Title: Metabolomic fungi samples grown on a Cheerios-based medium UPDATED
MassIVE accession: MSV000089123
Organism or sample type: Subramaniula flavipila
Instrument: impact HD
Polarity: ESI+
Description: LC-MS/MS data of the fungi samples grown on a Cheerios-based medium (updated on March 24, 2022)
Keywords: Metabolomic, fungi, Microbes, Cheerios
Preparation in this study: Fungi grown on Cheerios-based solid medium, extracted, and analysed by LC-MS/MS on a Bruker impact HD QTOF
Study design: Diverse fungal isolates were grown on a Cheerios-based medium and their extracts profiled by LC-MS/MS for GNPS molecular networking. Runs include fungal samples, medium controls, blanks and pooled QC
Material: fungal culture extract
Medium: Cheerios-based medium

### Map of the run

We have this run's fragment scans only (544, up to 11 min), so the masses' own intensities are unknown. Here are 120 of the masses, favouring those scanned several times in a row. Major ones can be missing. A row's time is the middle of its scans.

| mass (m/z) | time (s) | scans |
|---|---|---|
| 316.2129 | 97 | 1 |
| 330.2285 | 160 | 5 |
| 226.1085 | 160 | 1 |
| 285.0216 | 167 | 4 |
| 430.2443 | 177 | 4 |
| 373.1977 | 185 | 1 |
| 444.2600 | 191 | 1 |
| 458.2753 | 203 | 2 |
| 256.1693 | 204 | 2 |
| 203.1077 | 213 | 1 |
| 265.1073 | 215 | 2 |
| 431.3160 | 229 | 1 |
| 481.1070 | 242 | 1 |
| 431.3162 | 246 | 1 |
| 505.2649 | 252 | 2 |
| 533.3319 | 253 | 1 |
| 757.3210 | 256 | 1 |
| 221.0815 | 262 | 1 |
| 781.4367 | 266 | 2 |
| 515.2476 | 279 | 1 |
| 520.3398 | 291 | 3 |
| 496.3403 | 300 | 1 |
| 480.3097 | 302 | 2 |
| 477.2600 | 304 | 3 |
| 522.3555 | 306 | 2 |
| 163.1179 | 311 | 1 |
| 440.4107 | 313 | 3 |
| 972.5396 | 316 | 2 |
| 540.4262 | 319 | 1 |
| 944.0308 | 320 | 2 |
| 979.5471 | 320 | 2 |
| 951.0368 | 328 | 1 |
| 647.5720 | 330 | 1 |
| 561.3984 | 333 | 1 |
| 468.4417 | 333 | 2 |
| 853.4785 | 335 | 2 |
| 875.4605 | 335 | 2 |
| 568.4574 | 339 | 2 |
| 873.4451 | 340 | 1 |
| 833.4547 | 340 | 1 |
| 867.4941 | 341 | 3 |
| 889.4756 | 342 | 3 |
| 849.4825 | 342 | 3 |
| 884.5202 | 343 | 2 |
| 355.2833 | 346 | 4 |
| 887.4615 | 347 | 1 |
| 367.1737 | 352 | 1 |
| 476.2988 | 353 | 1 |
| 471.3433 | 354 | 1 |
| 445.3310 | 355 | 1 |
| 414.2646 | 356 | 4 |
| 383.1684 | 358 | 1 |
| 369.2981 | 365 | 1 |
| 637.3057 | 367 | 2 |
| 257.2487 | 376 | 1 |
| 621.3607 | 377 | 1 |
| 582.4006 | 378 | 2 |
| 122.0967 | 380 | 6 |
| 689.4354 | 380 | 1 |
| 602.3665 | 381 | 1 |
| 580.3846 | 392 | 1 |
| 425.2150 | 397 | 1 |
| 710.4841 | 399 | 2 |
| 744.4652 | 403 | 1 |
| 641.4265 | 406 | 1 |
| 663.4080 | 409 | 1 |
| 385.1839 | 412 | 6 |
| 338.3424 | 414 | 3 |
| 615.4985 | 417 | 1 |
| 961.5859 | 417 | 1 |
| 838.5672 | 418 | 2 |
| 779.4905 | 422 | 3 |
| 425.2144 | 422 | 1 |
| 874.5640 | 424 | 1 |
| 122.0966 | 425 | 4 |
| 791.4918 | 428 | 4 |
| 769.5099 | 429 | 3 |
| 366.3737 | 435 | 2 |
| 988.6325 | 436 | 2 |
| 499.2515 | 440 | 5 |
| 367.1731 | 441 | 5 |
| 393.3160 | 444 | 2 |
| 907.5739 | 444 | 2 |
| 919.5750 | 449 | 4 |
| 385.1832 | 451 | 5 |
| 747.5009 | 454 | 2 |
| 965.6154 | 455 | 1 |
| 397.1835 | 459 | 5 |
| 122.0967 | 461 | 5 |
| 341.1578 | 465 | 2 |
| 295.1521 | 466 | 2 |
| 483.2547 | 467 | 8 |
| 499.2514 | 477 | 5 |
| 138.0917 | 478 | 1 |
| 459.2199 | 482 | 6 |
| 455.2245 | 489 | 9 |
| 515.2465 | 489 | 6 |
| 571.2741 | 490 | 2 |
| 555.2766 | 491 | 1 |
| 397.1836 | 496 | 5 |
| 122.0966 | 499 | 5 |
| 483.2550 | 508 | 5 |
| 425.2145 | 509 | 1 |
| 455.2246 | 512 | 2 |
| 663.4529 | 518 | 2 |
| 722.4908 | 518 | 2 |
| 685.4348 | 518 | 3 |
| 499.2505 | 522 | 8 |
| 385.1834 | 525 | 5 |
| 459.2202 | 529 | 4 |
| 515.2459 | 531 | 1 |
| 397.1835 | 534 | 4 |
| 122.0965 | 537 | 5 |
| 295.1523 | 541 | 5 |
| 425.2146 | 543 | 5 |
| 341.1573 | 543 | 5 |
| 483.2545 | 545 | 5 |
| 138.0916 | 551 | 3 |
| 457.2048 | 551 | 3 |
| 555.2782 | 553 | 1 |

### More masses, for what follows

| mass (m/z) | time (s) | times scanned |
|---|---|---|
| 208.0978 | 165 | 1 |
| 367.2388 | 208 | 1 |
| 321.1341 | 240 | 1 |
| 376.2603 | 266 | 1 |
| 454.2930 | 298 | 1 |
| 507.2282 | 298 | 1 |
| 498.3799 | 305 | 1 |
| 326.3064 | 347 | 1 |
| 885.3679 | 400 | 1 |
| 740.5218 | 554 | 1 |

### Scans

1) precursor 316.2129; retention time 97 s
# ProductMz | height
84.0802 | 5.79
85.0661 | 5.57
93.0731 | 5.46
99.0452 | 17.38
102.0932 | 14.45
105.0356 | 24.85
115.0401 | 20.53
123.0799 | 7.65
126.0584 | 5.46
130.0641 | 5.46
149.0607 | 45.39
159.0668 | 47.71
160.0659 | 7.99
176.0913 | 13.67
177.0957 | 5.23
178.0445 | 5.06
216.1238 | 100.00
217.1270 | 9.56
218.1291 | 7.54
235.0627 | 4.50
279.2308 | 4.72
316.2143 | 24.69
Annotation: [M+H]+ of C16H29NO5; a weak lead is COC(=O)CCC(=O)OCCN1C(C)(C)CC(O)CC1(C)C or something close to it. Estimated probability 0.52.
Possible structures for C16H29NO5 [M+H]+ (probability):
- COC(=O)CCC(=O)OCCN1C(C)(C)CC(O)CC1(C)C (0.41)
- C=C(CC(=O)OC)OOCCN1C(C)(C)CC(O)CC1(C)C (0.07)
- COC(=O)CCC(=O)OCCN1C(C)(C)CCC(O)C1(C)C (0.05)
- not listed (0.47)
Fragment ions:
- 84.0802: C5H10N+
- 85.0661: C5H9O+
- 99.0452: C5H7O2+
- 115.0401: C5H7O3+
- 149.0607: C9H9O2+
- 159.0668: C7H11O4+
- 176.0913: C7H14NO4+
- 216.1238: C10H18NO4+
- 316.2143: C16H30NO5+ precursor

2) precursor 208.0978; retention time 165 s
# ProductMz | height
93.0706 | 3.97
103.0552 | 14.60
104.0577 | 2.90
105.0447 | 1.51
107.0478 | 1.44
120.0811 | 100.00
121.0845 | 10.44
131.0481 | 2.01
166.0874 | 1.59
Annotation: N-acetylphenylalanine, C11H13NO3, [M+H]+, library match (level 2). SMILES CC(=O)NC(Cc1ccccc1)C(=O)O.
Fragment ions:
- 93.0706: C7H9+ (*Cc1ccccc1)
- 103.0552: C8H7+
- 120.0811: C8H10N+ phenylalanine immonium
- 166.0874: C9H12NO2+

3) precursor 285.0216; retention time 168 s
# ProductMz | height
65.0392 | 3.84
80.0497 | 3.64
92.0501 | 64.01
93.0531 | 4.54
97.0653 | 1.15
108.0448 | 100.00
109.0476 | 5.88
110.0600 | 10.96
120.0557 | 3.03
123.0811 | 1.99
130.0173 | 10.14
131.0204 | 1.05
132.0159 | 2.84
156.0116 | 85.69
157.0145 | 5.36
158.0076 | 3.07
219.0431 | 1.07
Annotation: Sulfachloropyridazine, C10H9ClN4O2S, [M+H]+, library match (level 2). SMILES Nc1ccc(S(=O)(=O)Nc2ccc(Cl)nn2)cc1 No standard was run, so an isomer is possible.
Fragment ions:
- 65.0392: C5H5+
- 80.0497: C5H6N+
- 92.0501: C6H6N+ (*c1ccc(N)cc1)
- 108.0448: C6H6NO+
- 110.0600: C6H8NO+
- 120.0557: C6H6N3+
- 130.0173: C4H5ClN3+ (*Nc1ccc(Cl)nn1)
- 156.0116: C6H6NO2S+ (*S(=O)(=O)c1ccc(N)cc1)

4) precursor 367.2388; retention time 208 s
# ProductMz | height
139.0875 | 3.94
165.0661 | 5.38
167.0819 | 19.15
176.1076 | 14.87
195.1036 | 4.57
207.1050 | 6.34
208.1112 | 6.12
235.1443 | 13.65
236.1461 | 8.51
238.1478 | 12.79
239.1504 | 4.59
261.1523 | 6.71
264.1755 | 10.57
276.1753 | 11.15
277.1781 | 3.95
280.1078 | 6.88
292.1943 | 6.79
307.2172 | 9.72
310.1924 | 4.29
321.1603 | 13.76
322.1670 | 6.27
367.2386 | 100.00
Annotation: Likely Fumigaclavine C, C=CC(C)(C)c1[nH]c2cccc3c2c1CC1C3C(OC(C)=O)C(C)CN1C (C23H30N2O2, [M+H]+). Estimated probability 0.72.
Possible structures for C23H30N2O2 [M+H]+ (probability):
- Fumigaclavine C, C=CC(C)(C)c1[nH]c2cccc3c2c1CC1C3C(OC(C)=O)C(C)CN1C (0.72)
- not listed (0.28)
Fragment ions:
- 139.0875: C7H11N2O+
- 165.0661: C8H9N2O2+
- 167.0819: C8H11N2O2+
- 176.1076: C11H14NO+
- 207.1050: C15H13N+•
- 235.1443: C13H19N2O2+
- 236.1461: C17H18N+
- 238.1478: C16H18N2+•
- 261.1523: C19H19N+•
- 264.1755: C19H22N+
- 276.1753: C20H22N+
- 292.1943: C20H24N2+•
- 307.2172: C21H27N2+ (*C1C(C)CN(C)C2Cc3c(C(C)(C)C=C)[nH]c4cccc(c34)C12)
- 310.1924: C21H26O2+•
- 367.2386: C23H31N2O2+ precursor

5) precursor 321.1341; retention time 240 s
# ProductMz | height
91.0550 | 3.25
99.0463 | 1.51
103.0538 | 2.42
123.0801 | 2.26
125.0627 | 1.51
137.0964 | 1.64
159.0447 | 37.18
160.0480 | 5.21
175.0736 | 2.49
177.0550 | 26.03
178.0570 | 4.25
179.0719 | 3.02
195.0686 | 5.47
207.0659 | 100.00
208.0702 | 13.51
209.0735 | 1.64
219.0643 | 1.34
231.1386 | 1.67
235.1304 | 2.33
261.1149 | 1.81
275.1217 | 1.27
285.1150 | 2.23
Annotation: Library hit: mycophenolic acid; C17H20O6; [M+H]+; COc1c(C)c2c(c(O)c1CC=C(C)CCC(=O)O)C(=O)OC2.
Fragment ions:
- 103.0538: C8H7+
- 159.0447: C10H7O2+
- 177.0550: C10H9O3+
- 179.0719: C10H11O3+
- 207.0659: C11H11O4+ (*Cc1c(O)c2c(c(C)c1OC)COC2=O)

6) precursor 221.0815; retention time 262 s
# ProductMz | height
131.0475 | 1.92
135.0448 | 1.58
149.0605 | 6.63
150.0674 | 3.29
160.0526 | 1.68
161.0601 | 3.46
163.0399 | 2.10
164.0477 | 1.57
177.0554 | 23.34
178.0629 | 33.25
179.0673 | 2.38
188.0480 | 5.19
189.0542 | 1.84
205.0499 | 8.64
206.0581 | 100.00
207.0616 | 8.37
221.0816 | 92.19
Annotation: C12H12O4, [M+H]+: Eugenitin or an isomer (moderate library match). c1(C)c(OC)cc2oc(C)cc(=O)c2c1O.
Fragment ions:
- 149.0605: C9H9O2+
- 161.0601: C10H9O2+
- 177.0554: C10H9O3+
- 178.0629: C10H10O3+•
- 205.0499: C11H9O4+
- 206.0581: C11H10O4+•
- 221.0816: C12H13O4+ precursor

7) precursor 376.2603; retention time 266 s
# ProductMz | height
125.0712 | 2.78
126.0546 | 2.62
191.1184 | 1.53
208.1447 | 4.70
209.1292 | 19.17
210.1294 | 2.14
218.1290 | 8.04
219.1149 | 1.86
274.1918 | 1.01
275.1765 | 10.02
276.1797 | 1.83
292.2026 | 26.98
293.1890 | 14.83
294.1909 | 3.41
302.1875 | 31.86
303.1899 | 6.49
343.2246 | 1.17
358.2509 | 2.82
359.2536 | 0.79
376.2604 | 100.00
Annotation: Likely CC(C)(C)C(=O)Nc1cc(NC(=O)C(C)(C)C)cc(NC(=O)C(C)(C)C)c1 (C21H33N3O3, [M+H]+). Estimated probability 0.71. Likely class: Benzene and substituted derivatives.
Possible structures for C21H33N3O3 [M+H]+ (probability):
- CC(C)(C)C(=O)Nc1cc(NC(=O)C(C)(C)C)cc(NC(=O)C(C)(C)C)c1 (0.71)
- not listed (0.29)
Fragment ions:
- 125.0712: C6H9N2O+
- 126.0546: C6H8NO2+
- 191.1184: C11H15N2O+
- 208.1447: C11H18N3O+
- 209.1292: C11H17N2O2+
- 218.1290: C12H16N3O+
- 219.1149: C12H15N2O2+
- 275.1765: C16H23N2O2+ (*c1cc(NC(=O)C(C)(C)C)cc(NC(=O)C(C)(C)C)c1)
- 292.2026: C16H26N3O2+ (*Nc1cc(NC(=O)C(C)(C)C)cc(NC(=O)C(C)(C)C)c1)
- 302.1875: C17H24N3O2+
- 358.2509: C21H32N3O2+
- 376.2604: C21H34N3O3+ precursor

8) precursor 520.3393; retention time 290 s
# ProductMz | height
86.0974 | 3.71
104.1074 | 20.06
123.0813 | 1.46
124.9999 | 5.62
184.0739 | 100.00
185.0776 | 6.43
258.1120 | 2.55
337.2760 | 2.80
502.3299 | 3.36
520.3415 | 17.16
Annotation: Lipid: LPC 18:2 (C26H50NO7P, [M+H]+). Double-bond position and branching are not determined.
Fragment ions:
- 104.1074: C5H14NO+
- 124.9999: C2H6O4P+
- 184.0739: C5H15NO4P+
- 520.3415: C26H51NO7P+ precursor

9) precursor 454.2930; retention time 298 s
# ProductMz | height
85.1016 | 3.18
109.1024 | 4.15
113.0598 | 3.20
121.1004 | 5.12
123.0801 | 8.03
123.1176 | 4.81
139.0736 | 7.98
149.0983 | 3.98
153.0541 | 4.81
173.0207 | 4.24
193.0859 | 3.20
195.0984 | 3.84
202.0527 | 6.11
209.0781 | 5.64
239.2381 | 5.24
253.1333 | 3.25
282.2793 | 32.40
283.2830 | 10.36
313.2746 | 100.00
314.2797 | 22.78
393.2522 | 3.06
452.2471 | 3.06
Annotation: LPE 16:0, C21H44NO7P, [M+H]+; lysophosphatidylethanolamine by its class-specific fragments. Branching and the place of the chain on the backbone are not determined.
Fragment ions:
- 109.1024: C8H13+
- 123.1176: C9H15+
- 153.0541: C8H9O3+
- 173.0207: C3H10O6P+
- 239.2381: C16H31O+
- 282.2793: C18H36NO+
- 313.2746: C19H37O3+

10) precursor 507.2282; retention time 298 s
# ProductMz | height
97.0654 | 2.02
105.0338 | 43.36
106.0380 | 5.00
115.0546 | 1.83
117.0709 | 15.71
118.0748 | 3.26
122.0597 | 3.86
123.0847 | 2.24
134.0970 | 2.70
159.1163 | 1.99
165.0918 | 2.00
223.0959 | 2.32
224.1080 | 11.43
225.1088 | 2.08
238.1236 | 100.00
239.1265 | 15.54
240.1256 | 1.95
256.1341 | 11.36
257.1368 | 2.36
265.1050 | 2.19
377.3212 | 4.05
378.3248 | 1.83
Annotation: [M+H]+ of Asperphenamate (C32H30N2O4); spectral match. O=C(NC(COC(=O)C(Cc1ccccc1)NC(=O)c1ccccc1)Cc1ccccc1)c1ccccc1.
Fragment ions:
- 105.0338: C7H5O+ benzoyl
- 115.0546: C9H7+
- 117.0709: C9H9+
- 122.0597: C7H8NO+ (*NC(=O)c1ccccc1)
- 134.0970: C9H12N+
- 224.1080: C15H14NO+ (*C(Cc1ccccc1)NC(=O)c1ccccc1)
- 238.1236: C16H16NO+ (*CC(Cc1ccccc1)NC(=O)c1ccccc1)
- 256.1341: C16H18NO2+

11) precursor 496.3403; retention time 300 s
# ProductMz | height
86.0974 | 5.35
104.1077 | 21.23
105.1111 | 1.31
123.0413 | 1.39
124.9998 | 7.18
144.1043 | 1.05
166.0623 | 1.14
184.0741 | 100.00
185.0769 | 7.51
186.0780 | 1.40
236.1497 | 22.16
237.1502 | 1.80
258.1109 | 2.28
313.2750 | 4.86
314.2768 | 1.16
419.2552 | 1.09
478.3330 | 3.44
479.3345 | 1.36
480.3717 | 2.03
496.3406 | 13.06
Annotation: Level 3: LPC 16:0 | C24H50NO7P | [M+H]+. Branching and the place of the chain on the backbone are not determined.
Fragment ions:
- 86.0974: C5H12N+
- 104.1077: C5H14NO+
- 124.9998: C2H6O4P+
- 184.0741: C5H15NO4P+
- 313.2750: C19H37O3+
- 496.3406: C24H51NO7P+ precursor

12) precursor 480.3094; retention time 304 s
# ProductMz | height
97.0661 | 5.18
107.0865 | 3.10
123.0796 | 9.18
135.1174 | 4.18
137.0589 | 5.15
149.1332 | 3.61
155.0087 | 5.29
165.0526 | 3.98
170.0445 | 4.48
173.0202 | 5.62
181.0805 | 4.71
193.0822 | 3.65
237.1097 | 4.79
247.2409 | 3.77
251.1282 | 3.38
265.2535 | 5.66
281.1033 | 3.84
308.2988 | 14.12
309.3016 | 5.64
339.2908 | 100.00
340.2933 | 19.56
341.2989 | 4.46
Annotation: Level 3: LPE 18:1 | C23H46NO7P | [M+H]+. The chain is known only by its carbons and double bonds.
Fragment ions:
- 97.0661: C6H9O+
- 135.1174: C10H15+
- 170.0445: C7H8NO4+
- 265.2535: C18H33O+
- 339.2908: C21H39O3+

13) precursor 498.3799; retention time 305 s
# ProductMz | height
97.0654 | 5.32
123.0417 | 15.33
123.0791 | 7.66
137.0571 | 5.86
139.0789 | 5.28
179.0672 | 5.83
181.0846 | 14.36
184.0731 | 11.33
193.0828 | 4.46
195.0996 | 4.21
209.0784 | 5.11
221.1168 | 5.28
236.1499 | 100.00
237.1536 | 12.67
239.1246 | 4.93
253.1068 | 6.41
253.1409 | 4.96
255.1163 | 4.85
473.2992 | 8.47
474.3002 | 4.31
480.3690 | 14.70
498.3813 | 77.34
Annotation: lyso-DGTS or lyso-DGTA betaine lipid; LDGTS 18:2; C28H51NO6; [M+H]+. The chain is known only by its carbons and double bonds.
Fragment ions:
- 97.0654: C6H9O+
- 221.1168: C13H17O3+
- 236.1499: C10H22NO5+
- 253.1068: C13H17O5+
- 480.3690: C28H50NO5+
- 498.3813: C28H52NO6+ precursor

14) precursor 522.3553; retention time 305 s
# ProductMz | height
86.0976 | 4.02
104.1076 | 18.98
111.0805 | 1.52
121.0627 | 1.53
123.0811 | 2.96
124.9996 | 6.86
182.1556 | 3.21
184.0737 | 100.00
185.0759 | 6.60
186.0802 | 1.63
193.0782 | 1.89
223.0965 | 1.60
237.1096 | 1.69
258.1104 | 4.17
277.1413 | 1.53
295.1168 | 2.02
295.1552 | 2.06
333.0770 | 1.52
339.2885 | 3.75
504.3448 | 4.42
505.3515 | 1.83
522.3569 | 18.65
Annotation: lysophosphatidylcholine; LPC 18:1; C26H52NO7P; [M+H]+. The chain is known only by its carbons and double bonds.
Fragment ions:
- 86.0976: C5H12N+
- 104.1076: C5H14NO+
- 124.9996: C2H6O4P+
- 184.0737: C5H15NO4P+
- 258.1104: C8H21NO6P+
- 504.3448: C26H51NO6P+
- 522.3569: C26H53NO7P+ precursor

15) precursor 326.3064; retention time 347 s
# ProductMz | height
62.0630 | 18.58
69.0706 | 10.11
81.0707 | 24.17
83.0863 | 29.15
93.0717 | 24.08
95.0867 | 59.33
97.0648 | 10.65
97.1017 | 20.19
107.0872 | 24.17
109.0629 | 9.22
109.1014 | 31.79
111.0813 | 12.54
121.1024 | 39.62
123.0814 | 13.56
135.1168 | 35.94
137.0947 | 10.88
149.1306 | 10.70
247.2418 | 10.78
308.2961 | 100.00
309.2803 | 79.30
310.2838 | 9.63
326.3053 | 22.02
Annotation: A weak lead: NAE 18:1, C20H39NO2, [M+H]+. Estimated probability 0.50.
Fragment ions:
- 69.0706: C5H9+
- 81.0707: C6H9+
- 83.0863: C6H11+
- 95.0867: C7H11+
- 97.0648: C6H9O+
- 97.1017: C7H13+
- 107.0872: C8H11+
- 109.1014: C8H13+
- 111.0813: C7H11O+
- 121.1024: C9H13+
- 135.1168: C10H15+
- 247.2418: C18H31+
- 308.2961: C20H38NO+
- 309.2803: C20H37O2+
- 326.3053: C20H40NO2+ precursor

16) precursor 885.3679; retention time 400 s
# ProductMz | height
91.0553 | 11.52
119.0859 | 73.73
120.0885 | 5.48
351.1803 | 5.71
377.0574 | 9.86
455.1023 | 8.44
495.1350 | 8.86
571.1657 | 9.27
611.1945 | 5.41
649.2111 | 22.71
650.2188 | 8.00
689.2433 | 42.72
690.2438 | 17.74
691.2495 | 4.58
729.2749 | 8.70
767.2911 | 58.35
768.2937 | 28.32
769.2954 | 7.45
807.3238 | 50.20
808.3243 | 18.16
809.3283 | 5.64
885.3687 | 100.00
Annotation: [M+H]+ of C53H58O8P2; best candidate, uncertain: CC(C)(c1ccccc1)c1ccc(OP2(=O)OCC3(CO2)COP(=O)(Oc2ccc(C(C)(C)c4ccccc4)cc2C(C)(C)c2ccccc2)OC3)c(C(C)(C)c2ccccc2)c1. Estimated probability 0.54.
Possible structures for C53H58O8P2 [M+H]+ (probability):
- CC(C)(c1ccccc1)c1ccc(OP2(=O)OCC3(CO2)COP(=O)(Oc2ccc(C(C)(C)c4ccccc4)cc2C(C)(C)c2ccccc2)OC3)c(C(C)(C)c2ccccc2)c1 (0.54)
- not listed (0.46)
Fragment ions:
- 91.0553: C7H7+
- 119.0859: C9H11+
- 729.2749: C41H47O8P2+
- 807.3238: C47H53O8P2+
- 885.3687: C53H59O8P2+ precursor

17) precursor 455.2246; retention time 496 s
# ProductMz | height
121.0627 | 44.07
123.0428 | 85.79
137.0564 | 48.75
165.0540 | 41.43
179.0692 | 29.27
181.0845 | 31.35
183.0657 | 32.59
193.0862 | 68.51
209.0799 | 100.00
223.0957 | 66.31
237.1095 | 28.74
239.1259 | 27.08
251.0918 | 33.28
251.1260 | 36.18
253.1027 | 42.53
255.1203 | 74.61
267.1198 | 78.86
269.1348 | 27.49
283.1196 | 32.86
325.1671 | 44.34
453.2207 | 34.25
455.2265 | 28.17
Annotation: C21H36NaO9+; most likely C21H36O9 as [M+Na]+. No structure assigned. Estimated probability 0.79.
Fragment ions:
- 121.0627: C6H10NaO+
- 165.0540: C7H10NaO3+
- 179.0692: C8H12NaO3+
- 181.0845: C8H14NaO3+
- 183.0657: C9H11O4+
- 193.0862: C11H13O3+
- 239.1259: C11H20NaO4+
- 251.0918: C11H16NaO5+
- 251.1260: C12H20NaO4+
- 267.1198: C12H20NaO5+
- 283.1196: C14H19O6+
- 325.1671: C17H25O6+

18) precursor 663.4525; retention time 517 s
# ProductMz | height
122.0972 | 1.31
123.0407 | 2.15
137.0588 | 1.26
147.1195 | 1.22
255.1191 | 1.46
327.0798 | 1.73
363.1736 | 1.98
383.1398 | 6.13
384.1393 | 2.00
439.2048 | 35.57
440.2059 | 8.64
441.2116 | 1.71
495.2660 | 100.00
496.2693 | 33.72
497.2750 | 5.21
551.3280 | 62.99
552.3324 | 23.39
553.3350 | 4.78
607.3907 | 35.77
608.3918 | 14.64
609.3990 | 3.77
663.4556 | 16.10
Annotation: Tris(2,4-di-tert-butylphenyl)phosphate, C42H63O4P, [M+H]+, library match (level 2). SMILES CC(C)(C)c1ccc(OP(=O)(Oc2ccc(C(C)(C)C)cc2C(C)(C)C)Oc2ccc(C(C)(C)C)cc2C(C)(C)C)c(C(C)(C)C)c1.
Fragment ions:
- 383.1398: C22H24O4P+
- 439.2048: C26H32O4P+
- 495.2660: C30H40O4P+
- 551.3280: C34H48O4P+
- 607.3907: C38H56O4P+
- 663.4556: C42H64O4P+ precursor

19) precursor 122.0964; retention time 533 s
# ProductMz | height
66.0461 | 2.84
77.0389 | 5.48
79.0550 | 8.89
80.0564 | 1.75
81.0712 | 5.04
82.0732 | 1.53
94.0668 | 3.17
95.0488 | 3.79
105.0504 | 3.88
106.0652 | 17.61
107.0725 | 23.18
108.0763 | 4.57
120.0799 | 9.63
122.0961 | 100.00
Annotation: C8H12N+; most likely C8H11N as [M+H]+. No structure assigned. Estimated probability 1.00.
Possible structures for C8H11N [M+H]+ (probability):
- 2,4,6-Trimethylpyridine, Cc1cc(C)nc(C)c1 (0.38)
- 2,3,6-trimethylpyridine, Cc1ccc(C)c(C)n1 (0.04)
- not listed (0.58)
Fragment ions:
- 77.0389: C6H5+
- 79.0550: C6H7+
- 81.0712: C6H9+
- 106.0652: C7H8N+
- 107.0725: C7H9N+•
- 122.0961: C8H12N+ precursor

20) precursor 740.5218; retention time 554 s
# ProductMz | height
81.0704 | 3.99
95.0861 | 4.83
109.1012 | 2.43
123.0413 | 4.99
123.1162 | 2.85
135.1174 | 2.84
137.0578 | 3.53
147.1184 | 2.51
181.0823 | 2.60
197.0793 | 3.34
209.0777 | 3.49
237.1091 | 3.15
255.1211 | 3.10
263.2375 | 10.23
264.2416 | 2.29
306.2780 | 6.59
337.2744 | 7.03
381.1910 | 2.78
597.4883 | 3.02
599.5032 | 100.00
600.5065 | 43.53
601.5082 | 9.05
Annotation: phosphatidylethanolamine; PE 36:4; C41H74NO8P; [M+H]+. Sum composition; the individual chains are not resolved.
Fragment ions:
- 95.0861: C7H11+
- 263.2375: C18H31O+
- 306.2780: C20H36NO+
- 337.2744: C21H37O3+
- 599.5032: C39H67O4+

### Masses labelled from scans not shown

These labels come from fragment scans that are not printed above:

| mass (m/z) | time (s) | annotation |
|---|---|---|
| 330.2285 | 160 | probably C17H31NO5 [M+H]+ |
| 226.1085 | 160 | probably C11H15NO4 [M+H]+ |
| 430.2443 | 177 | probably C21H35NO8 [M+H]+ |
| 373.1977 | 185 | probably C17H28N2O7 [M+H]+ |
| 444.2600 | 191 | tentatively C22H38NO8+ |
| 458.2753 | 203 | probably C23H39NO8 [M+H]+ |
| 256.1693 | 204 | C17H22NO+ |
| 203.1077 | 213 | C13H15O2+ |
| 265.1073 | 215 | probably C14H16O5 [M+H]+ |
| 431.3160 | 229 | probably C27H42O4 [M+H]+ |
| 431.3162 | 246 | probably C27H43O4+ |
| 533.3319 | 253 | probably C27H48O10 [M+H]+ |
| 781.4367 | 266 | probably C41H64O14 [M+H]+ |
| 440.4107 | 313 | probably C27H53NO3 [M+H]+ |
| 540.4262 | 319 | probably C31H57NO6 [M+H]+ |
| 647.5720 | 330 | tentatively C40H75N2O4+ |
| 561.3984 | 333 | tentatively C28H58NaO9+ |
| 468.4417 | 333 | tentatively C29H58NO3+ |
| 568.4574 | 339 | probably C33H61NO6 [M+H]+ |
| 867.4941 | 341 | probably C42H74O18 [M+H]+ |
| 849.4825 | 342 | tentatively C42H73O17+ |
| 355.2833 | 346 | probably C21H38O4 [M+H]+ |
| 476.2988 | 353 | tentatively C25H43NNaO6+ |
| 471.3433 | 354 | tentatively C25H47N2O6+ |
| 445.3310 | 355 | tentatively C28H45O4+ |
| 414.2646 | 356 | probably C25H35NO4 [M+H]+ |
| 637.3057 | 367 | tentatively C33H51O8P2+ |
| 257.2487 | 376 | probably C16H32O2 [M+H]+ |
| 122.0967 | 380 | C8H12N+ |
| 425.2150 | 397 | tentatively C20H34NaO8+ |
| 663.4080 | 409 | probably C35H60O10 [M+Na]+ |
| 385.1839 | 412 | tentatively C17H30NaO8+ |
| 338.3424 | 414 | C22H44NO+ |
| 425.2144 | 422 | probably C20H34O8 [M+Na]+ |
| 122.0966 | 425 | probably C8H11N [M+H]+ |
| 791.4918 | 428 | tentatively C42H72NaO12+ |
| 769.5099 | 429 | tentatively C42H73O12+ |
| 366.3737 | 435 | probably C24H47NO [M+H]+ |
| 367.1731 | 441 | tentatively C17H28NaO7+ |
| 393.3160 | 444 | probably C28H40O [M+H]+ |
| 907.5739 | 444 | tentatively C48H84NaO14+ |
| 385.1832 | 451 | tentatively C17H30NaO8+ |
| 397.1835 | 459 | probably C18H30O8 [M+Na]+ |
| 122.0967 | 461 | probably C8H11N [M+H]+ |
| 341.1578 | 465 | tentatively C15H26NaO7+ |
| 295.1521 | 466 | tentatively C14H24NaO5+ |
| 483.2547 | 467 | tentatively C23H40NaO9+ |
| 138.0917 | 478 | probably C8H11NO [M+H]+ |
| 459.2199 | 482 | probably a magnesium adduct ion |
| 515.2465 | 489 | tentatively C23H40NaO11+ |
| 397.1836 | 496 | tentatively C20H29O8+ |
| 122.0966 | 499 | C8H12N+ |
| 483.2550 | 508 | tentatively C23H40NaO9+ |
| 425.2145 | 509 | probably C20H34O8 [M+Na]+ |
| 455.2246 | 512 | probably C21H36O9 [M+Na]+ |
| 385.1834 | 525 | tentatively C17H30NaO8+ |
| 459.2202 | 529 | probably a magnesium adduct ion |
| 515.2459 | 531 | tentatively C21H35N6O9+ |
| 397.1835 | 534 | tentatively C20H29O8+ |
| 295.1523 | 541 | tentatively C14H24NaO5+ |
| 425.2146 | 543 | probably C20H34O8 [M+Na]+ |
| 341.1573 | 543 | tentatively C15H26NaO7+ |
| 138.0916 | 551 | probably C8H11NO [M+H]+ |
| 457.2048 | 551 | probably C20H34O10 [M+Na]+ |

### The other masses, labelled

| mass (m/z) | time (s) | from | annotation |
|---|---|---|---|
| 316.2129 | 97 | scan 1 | tentatively COC(=O)CCC(=O)OCCN1C(C)(C)CC(O)CC1(C)C or an isomer, C16H29NO5 [M+H]+, usually a lab contaminant |
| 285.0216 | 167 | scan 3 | putatively Sulfachloropyridazine, C10H9ClN4O2S [M+H]+, often an added standard |
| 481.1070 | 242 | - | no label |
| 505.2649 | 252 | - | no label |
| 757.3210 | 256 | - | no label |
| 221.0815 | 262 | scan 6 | tentatively Eugenitin or an isomer, C12H12O4 [M+H]+ |
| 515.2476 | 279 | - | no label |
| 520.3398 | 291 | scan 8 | LPC 18:2, C26H50NO7P [M+H]+ |
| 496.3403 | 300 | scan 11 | LPC 16:0, C24H50NO7P [M+H]+ |
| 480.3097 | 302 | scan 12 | LPE 18:1, C23H46NO7P [M+H]+ |
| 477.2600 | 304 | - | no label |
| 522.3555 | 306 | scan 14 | LPC 18:1, C26H52NO7P [M+H]+ |
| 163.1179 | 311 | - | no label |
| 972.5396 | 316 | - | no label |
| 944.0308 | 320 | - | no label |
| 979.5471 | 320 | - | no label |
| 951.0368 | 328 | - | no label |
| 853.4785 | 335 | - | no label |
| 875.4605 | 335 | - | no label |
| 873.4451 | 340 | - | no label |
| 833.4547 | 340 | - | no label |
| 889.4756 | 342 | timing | probably [M+Na]+ of the molecule that gives 867.4941 (C42H74O18) |
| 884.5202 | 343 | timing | probably [M+NH4]+ of the molecule that gives 867.4941 (C42H74O18) |
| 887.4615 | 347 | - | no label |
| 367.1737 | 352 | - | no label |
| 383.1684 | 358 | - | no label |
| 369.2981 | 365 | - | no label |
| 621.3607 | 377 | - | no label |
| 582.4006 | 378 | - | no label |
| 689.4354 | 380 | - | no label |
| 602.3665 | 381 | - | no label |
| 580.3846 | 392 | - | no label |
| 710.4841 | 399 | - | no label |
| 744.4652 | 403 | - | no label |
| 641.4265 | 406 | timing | probably [M+H]+ of the molecule that gives 663.4080 (C35H60O10) |
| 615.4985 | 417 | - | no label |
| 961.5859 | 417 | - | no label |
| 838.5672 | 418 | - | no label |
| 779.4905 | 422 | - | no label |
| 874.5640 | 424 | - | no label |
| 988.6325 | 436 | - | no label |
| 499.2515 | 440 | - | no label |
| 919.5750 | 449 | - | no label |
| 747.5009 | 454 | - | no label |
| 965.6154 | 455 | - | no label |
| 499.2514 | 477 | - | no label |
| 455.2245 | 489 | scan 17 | probably C21H36O9 [M+Na]+ |
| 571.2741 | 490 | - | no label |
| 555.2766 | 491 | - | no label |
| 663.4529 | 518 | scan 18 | putatively Tris(2,4-di-tert-butylphenyl)phosphate, C42H63O4P [M+H]+, usually a lab contaminant |
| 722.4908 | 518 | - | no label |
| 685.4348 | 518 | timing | probably [M+Na]+ of the molecule that gives 663.4529 (putatively Tris(2,4-di-tert-butylphenyl)phosphate), usually a lab contaminant |
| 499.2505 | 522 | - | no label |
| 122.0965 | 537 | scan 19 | probably C8H11N [M+H]+ |
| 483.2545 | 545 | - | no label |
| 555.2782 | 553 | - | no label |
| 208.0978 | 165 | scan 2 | putatively N-acetylphenylalanine, C11H13NO3 [M+H]+ |
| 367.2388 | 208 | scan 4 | likely Fumigaclavine C, C23H30N2O2 [M+H]+ |
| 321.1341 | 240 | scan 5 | putatively mycophenolic acid, C17H20O6 [M+H]+ |
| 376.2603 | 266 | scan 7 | likely CC(C)(C)C(=O)Nc1cc(NC(=O)C(C)(C)C)cc(NC(=O)C(C)(C)C)c1, C21H33N3O3 [M+H]+, usually a lab contaminant |
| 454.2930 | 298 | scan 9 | LPE 16:0, C21H44NO7P [M+H]+ |
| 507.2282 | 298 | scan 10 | putatively Asperphenamate, C32H30N2O4 [M+H]+ |
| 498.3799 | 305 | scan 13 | LDGTS 18:2, C28H51NO6 [M+H]+ |
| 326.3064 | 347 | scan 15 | tentatively NAE 18:1, C20H39NO2 [M+H]+ |
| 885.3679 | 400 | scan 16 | tentatively CC(C)(c1ccccc1)c1ccc(OP2(=O)OCC3(CO2)COP(=O)(Oc2ccc(C(C)(C)c4ccccc4)cc2C(C)(C)c2ccccc2)OC3)c(C(C)(C)c2ccccc2)c1, C53H58O8P2 [M+H]+, usually a lab contaminant |
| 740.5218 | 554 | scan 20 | PE 36:4, C41H74NO8P [M+H]+ |

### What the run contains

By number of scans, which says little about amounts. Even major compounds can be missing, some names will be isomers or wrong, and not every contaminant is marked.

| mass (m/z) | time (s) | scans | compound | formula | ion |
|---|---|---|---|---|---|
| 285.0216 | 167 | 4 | putatively Sulfachloropyridazine, often an added standard | C10H9ClN4O2S | [M+H]+ |
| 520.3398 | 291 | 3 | LPC 18:2 | C26H50NO7P | [M+H]+ |
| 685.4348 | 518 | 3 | putatively Tris(2,4-di-tert-butylphenyl)phosphate, usually a lab contaminant | C42H63O4P | probably [M+Na]+ |
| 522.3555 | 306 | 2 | LPC 18:1 | C26H52NO7P | [M+H]+ |
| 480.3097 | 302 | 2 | LPE 18:1 | C23H46NO7P | [M+H]+ |
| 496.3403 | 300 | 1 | LPC 16:0 | C24H50NO7P | [M+H]+ |
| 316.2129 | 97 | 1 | tentatively COC(=O)CCC(=O)OCCN1C(C)(C)CC(O)CC1(C)C or an isomer, usually a lab contaminant | C16H29NO5 | [M+H]+ |
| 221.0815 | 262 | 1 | tentatively Eugenitin or an isomer | C12H12O4 | [M+H]+ |
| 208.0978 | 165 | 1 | putatively N-acetylphenylalanine | C11H13NO3 | [M+H]+ |
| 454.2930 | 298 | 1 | LPE 16:0 | C21H44NO7P | [M+H]+ |
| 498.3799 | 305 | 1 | LDGTS 18:2 | C28H51NO6 | [M+H]+ |
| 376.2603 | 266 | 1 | likely CC(C)(C)C(=O)Nc1cc(NC(=O)C(C)(C)C)cc(NC(=O)C(C)(C)C)c1, usually a lab contaminant | C21H33N3O3 | [M+H]+ |
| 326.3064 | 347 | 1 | tentatively NAE 18:1 | C20H39NO2 | [M+H]+ |
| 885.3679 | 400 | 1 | tentatively CC(C)(c1ccccc1)c1ccc(OP2(=O)OCC3(CO2)COP(=O)(Oc2ccc(C(C)(C)c4ccccc4)cc2C(C)(C)c2ccccc2)OC3)c(C(C)(C)c2ccccc2)c1, usually a lab contaminant | C53H58O8P2 | [M+H]+ |
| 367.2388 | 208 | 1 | likely Fumigaclavine C | C23H30N2O2 | [M+H]+ |
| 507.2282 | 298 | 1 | putatively Asperphenamate | C32H30N2O4 | [M+H]+ |
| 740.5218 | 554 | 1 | PE 36:4 | C41H74NO8P | [M+H]+ |
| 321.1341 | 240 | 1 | putatively mycophenolic acid | C17H20O6 | [M+H]+ |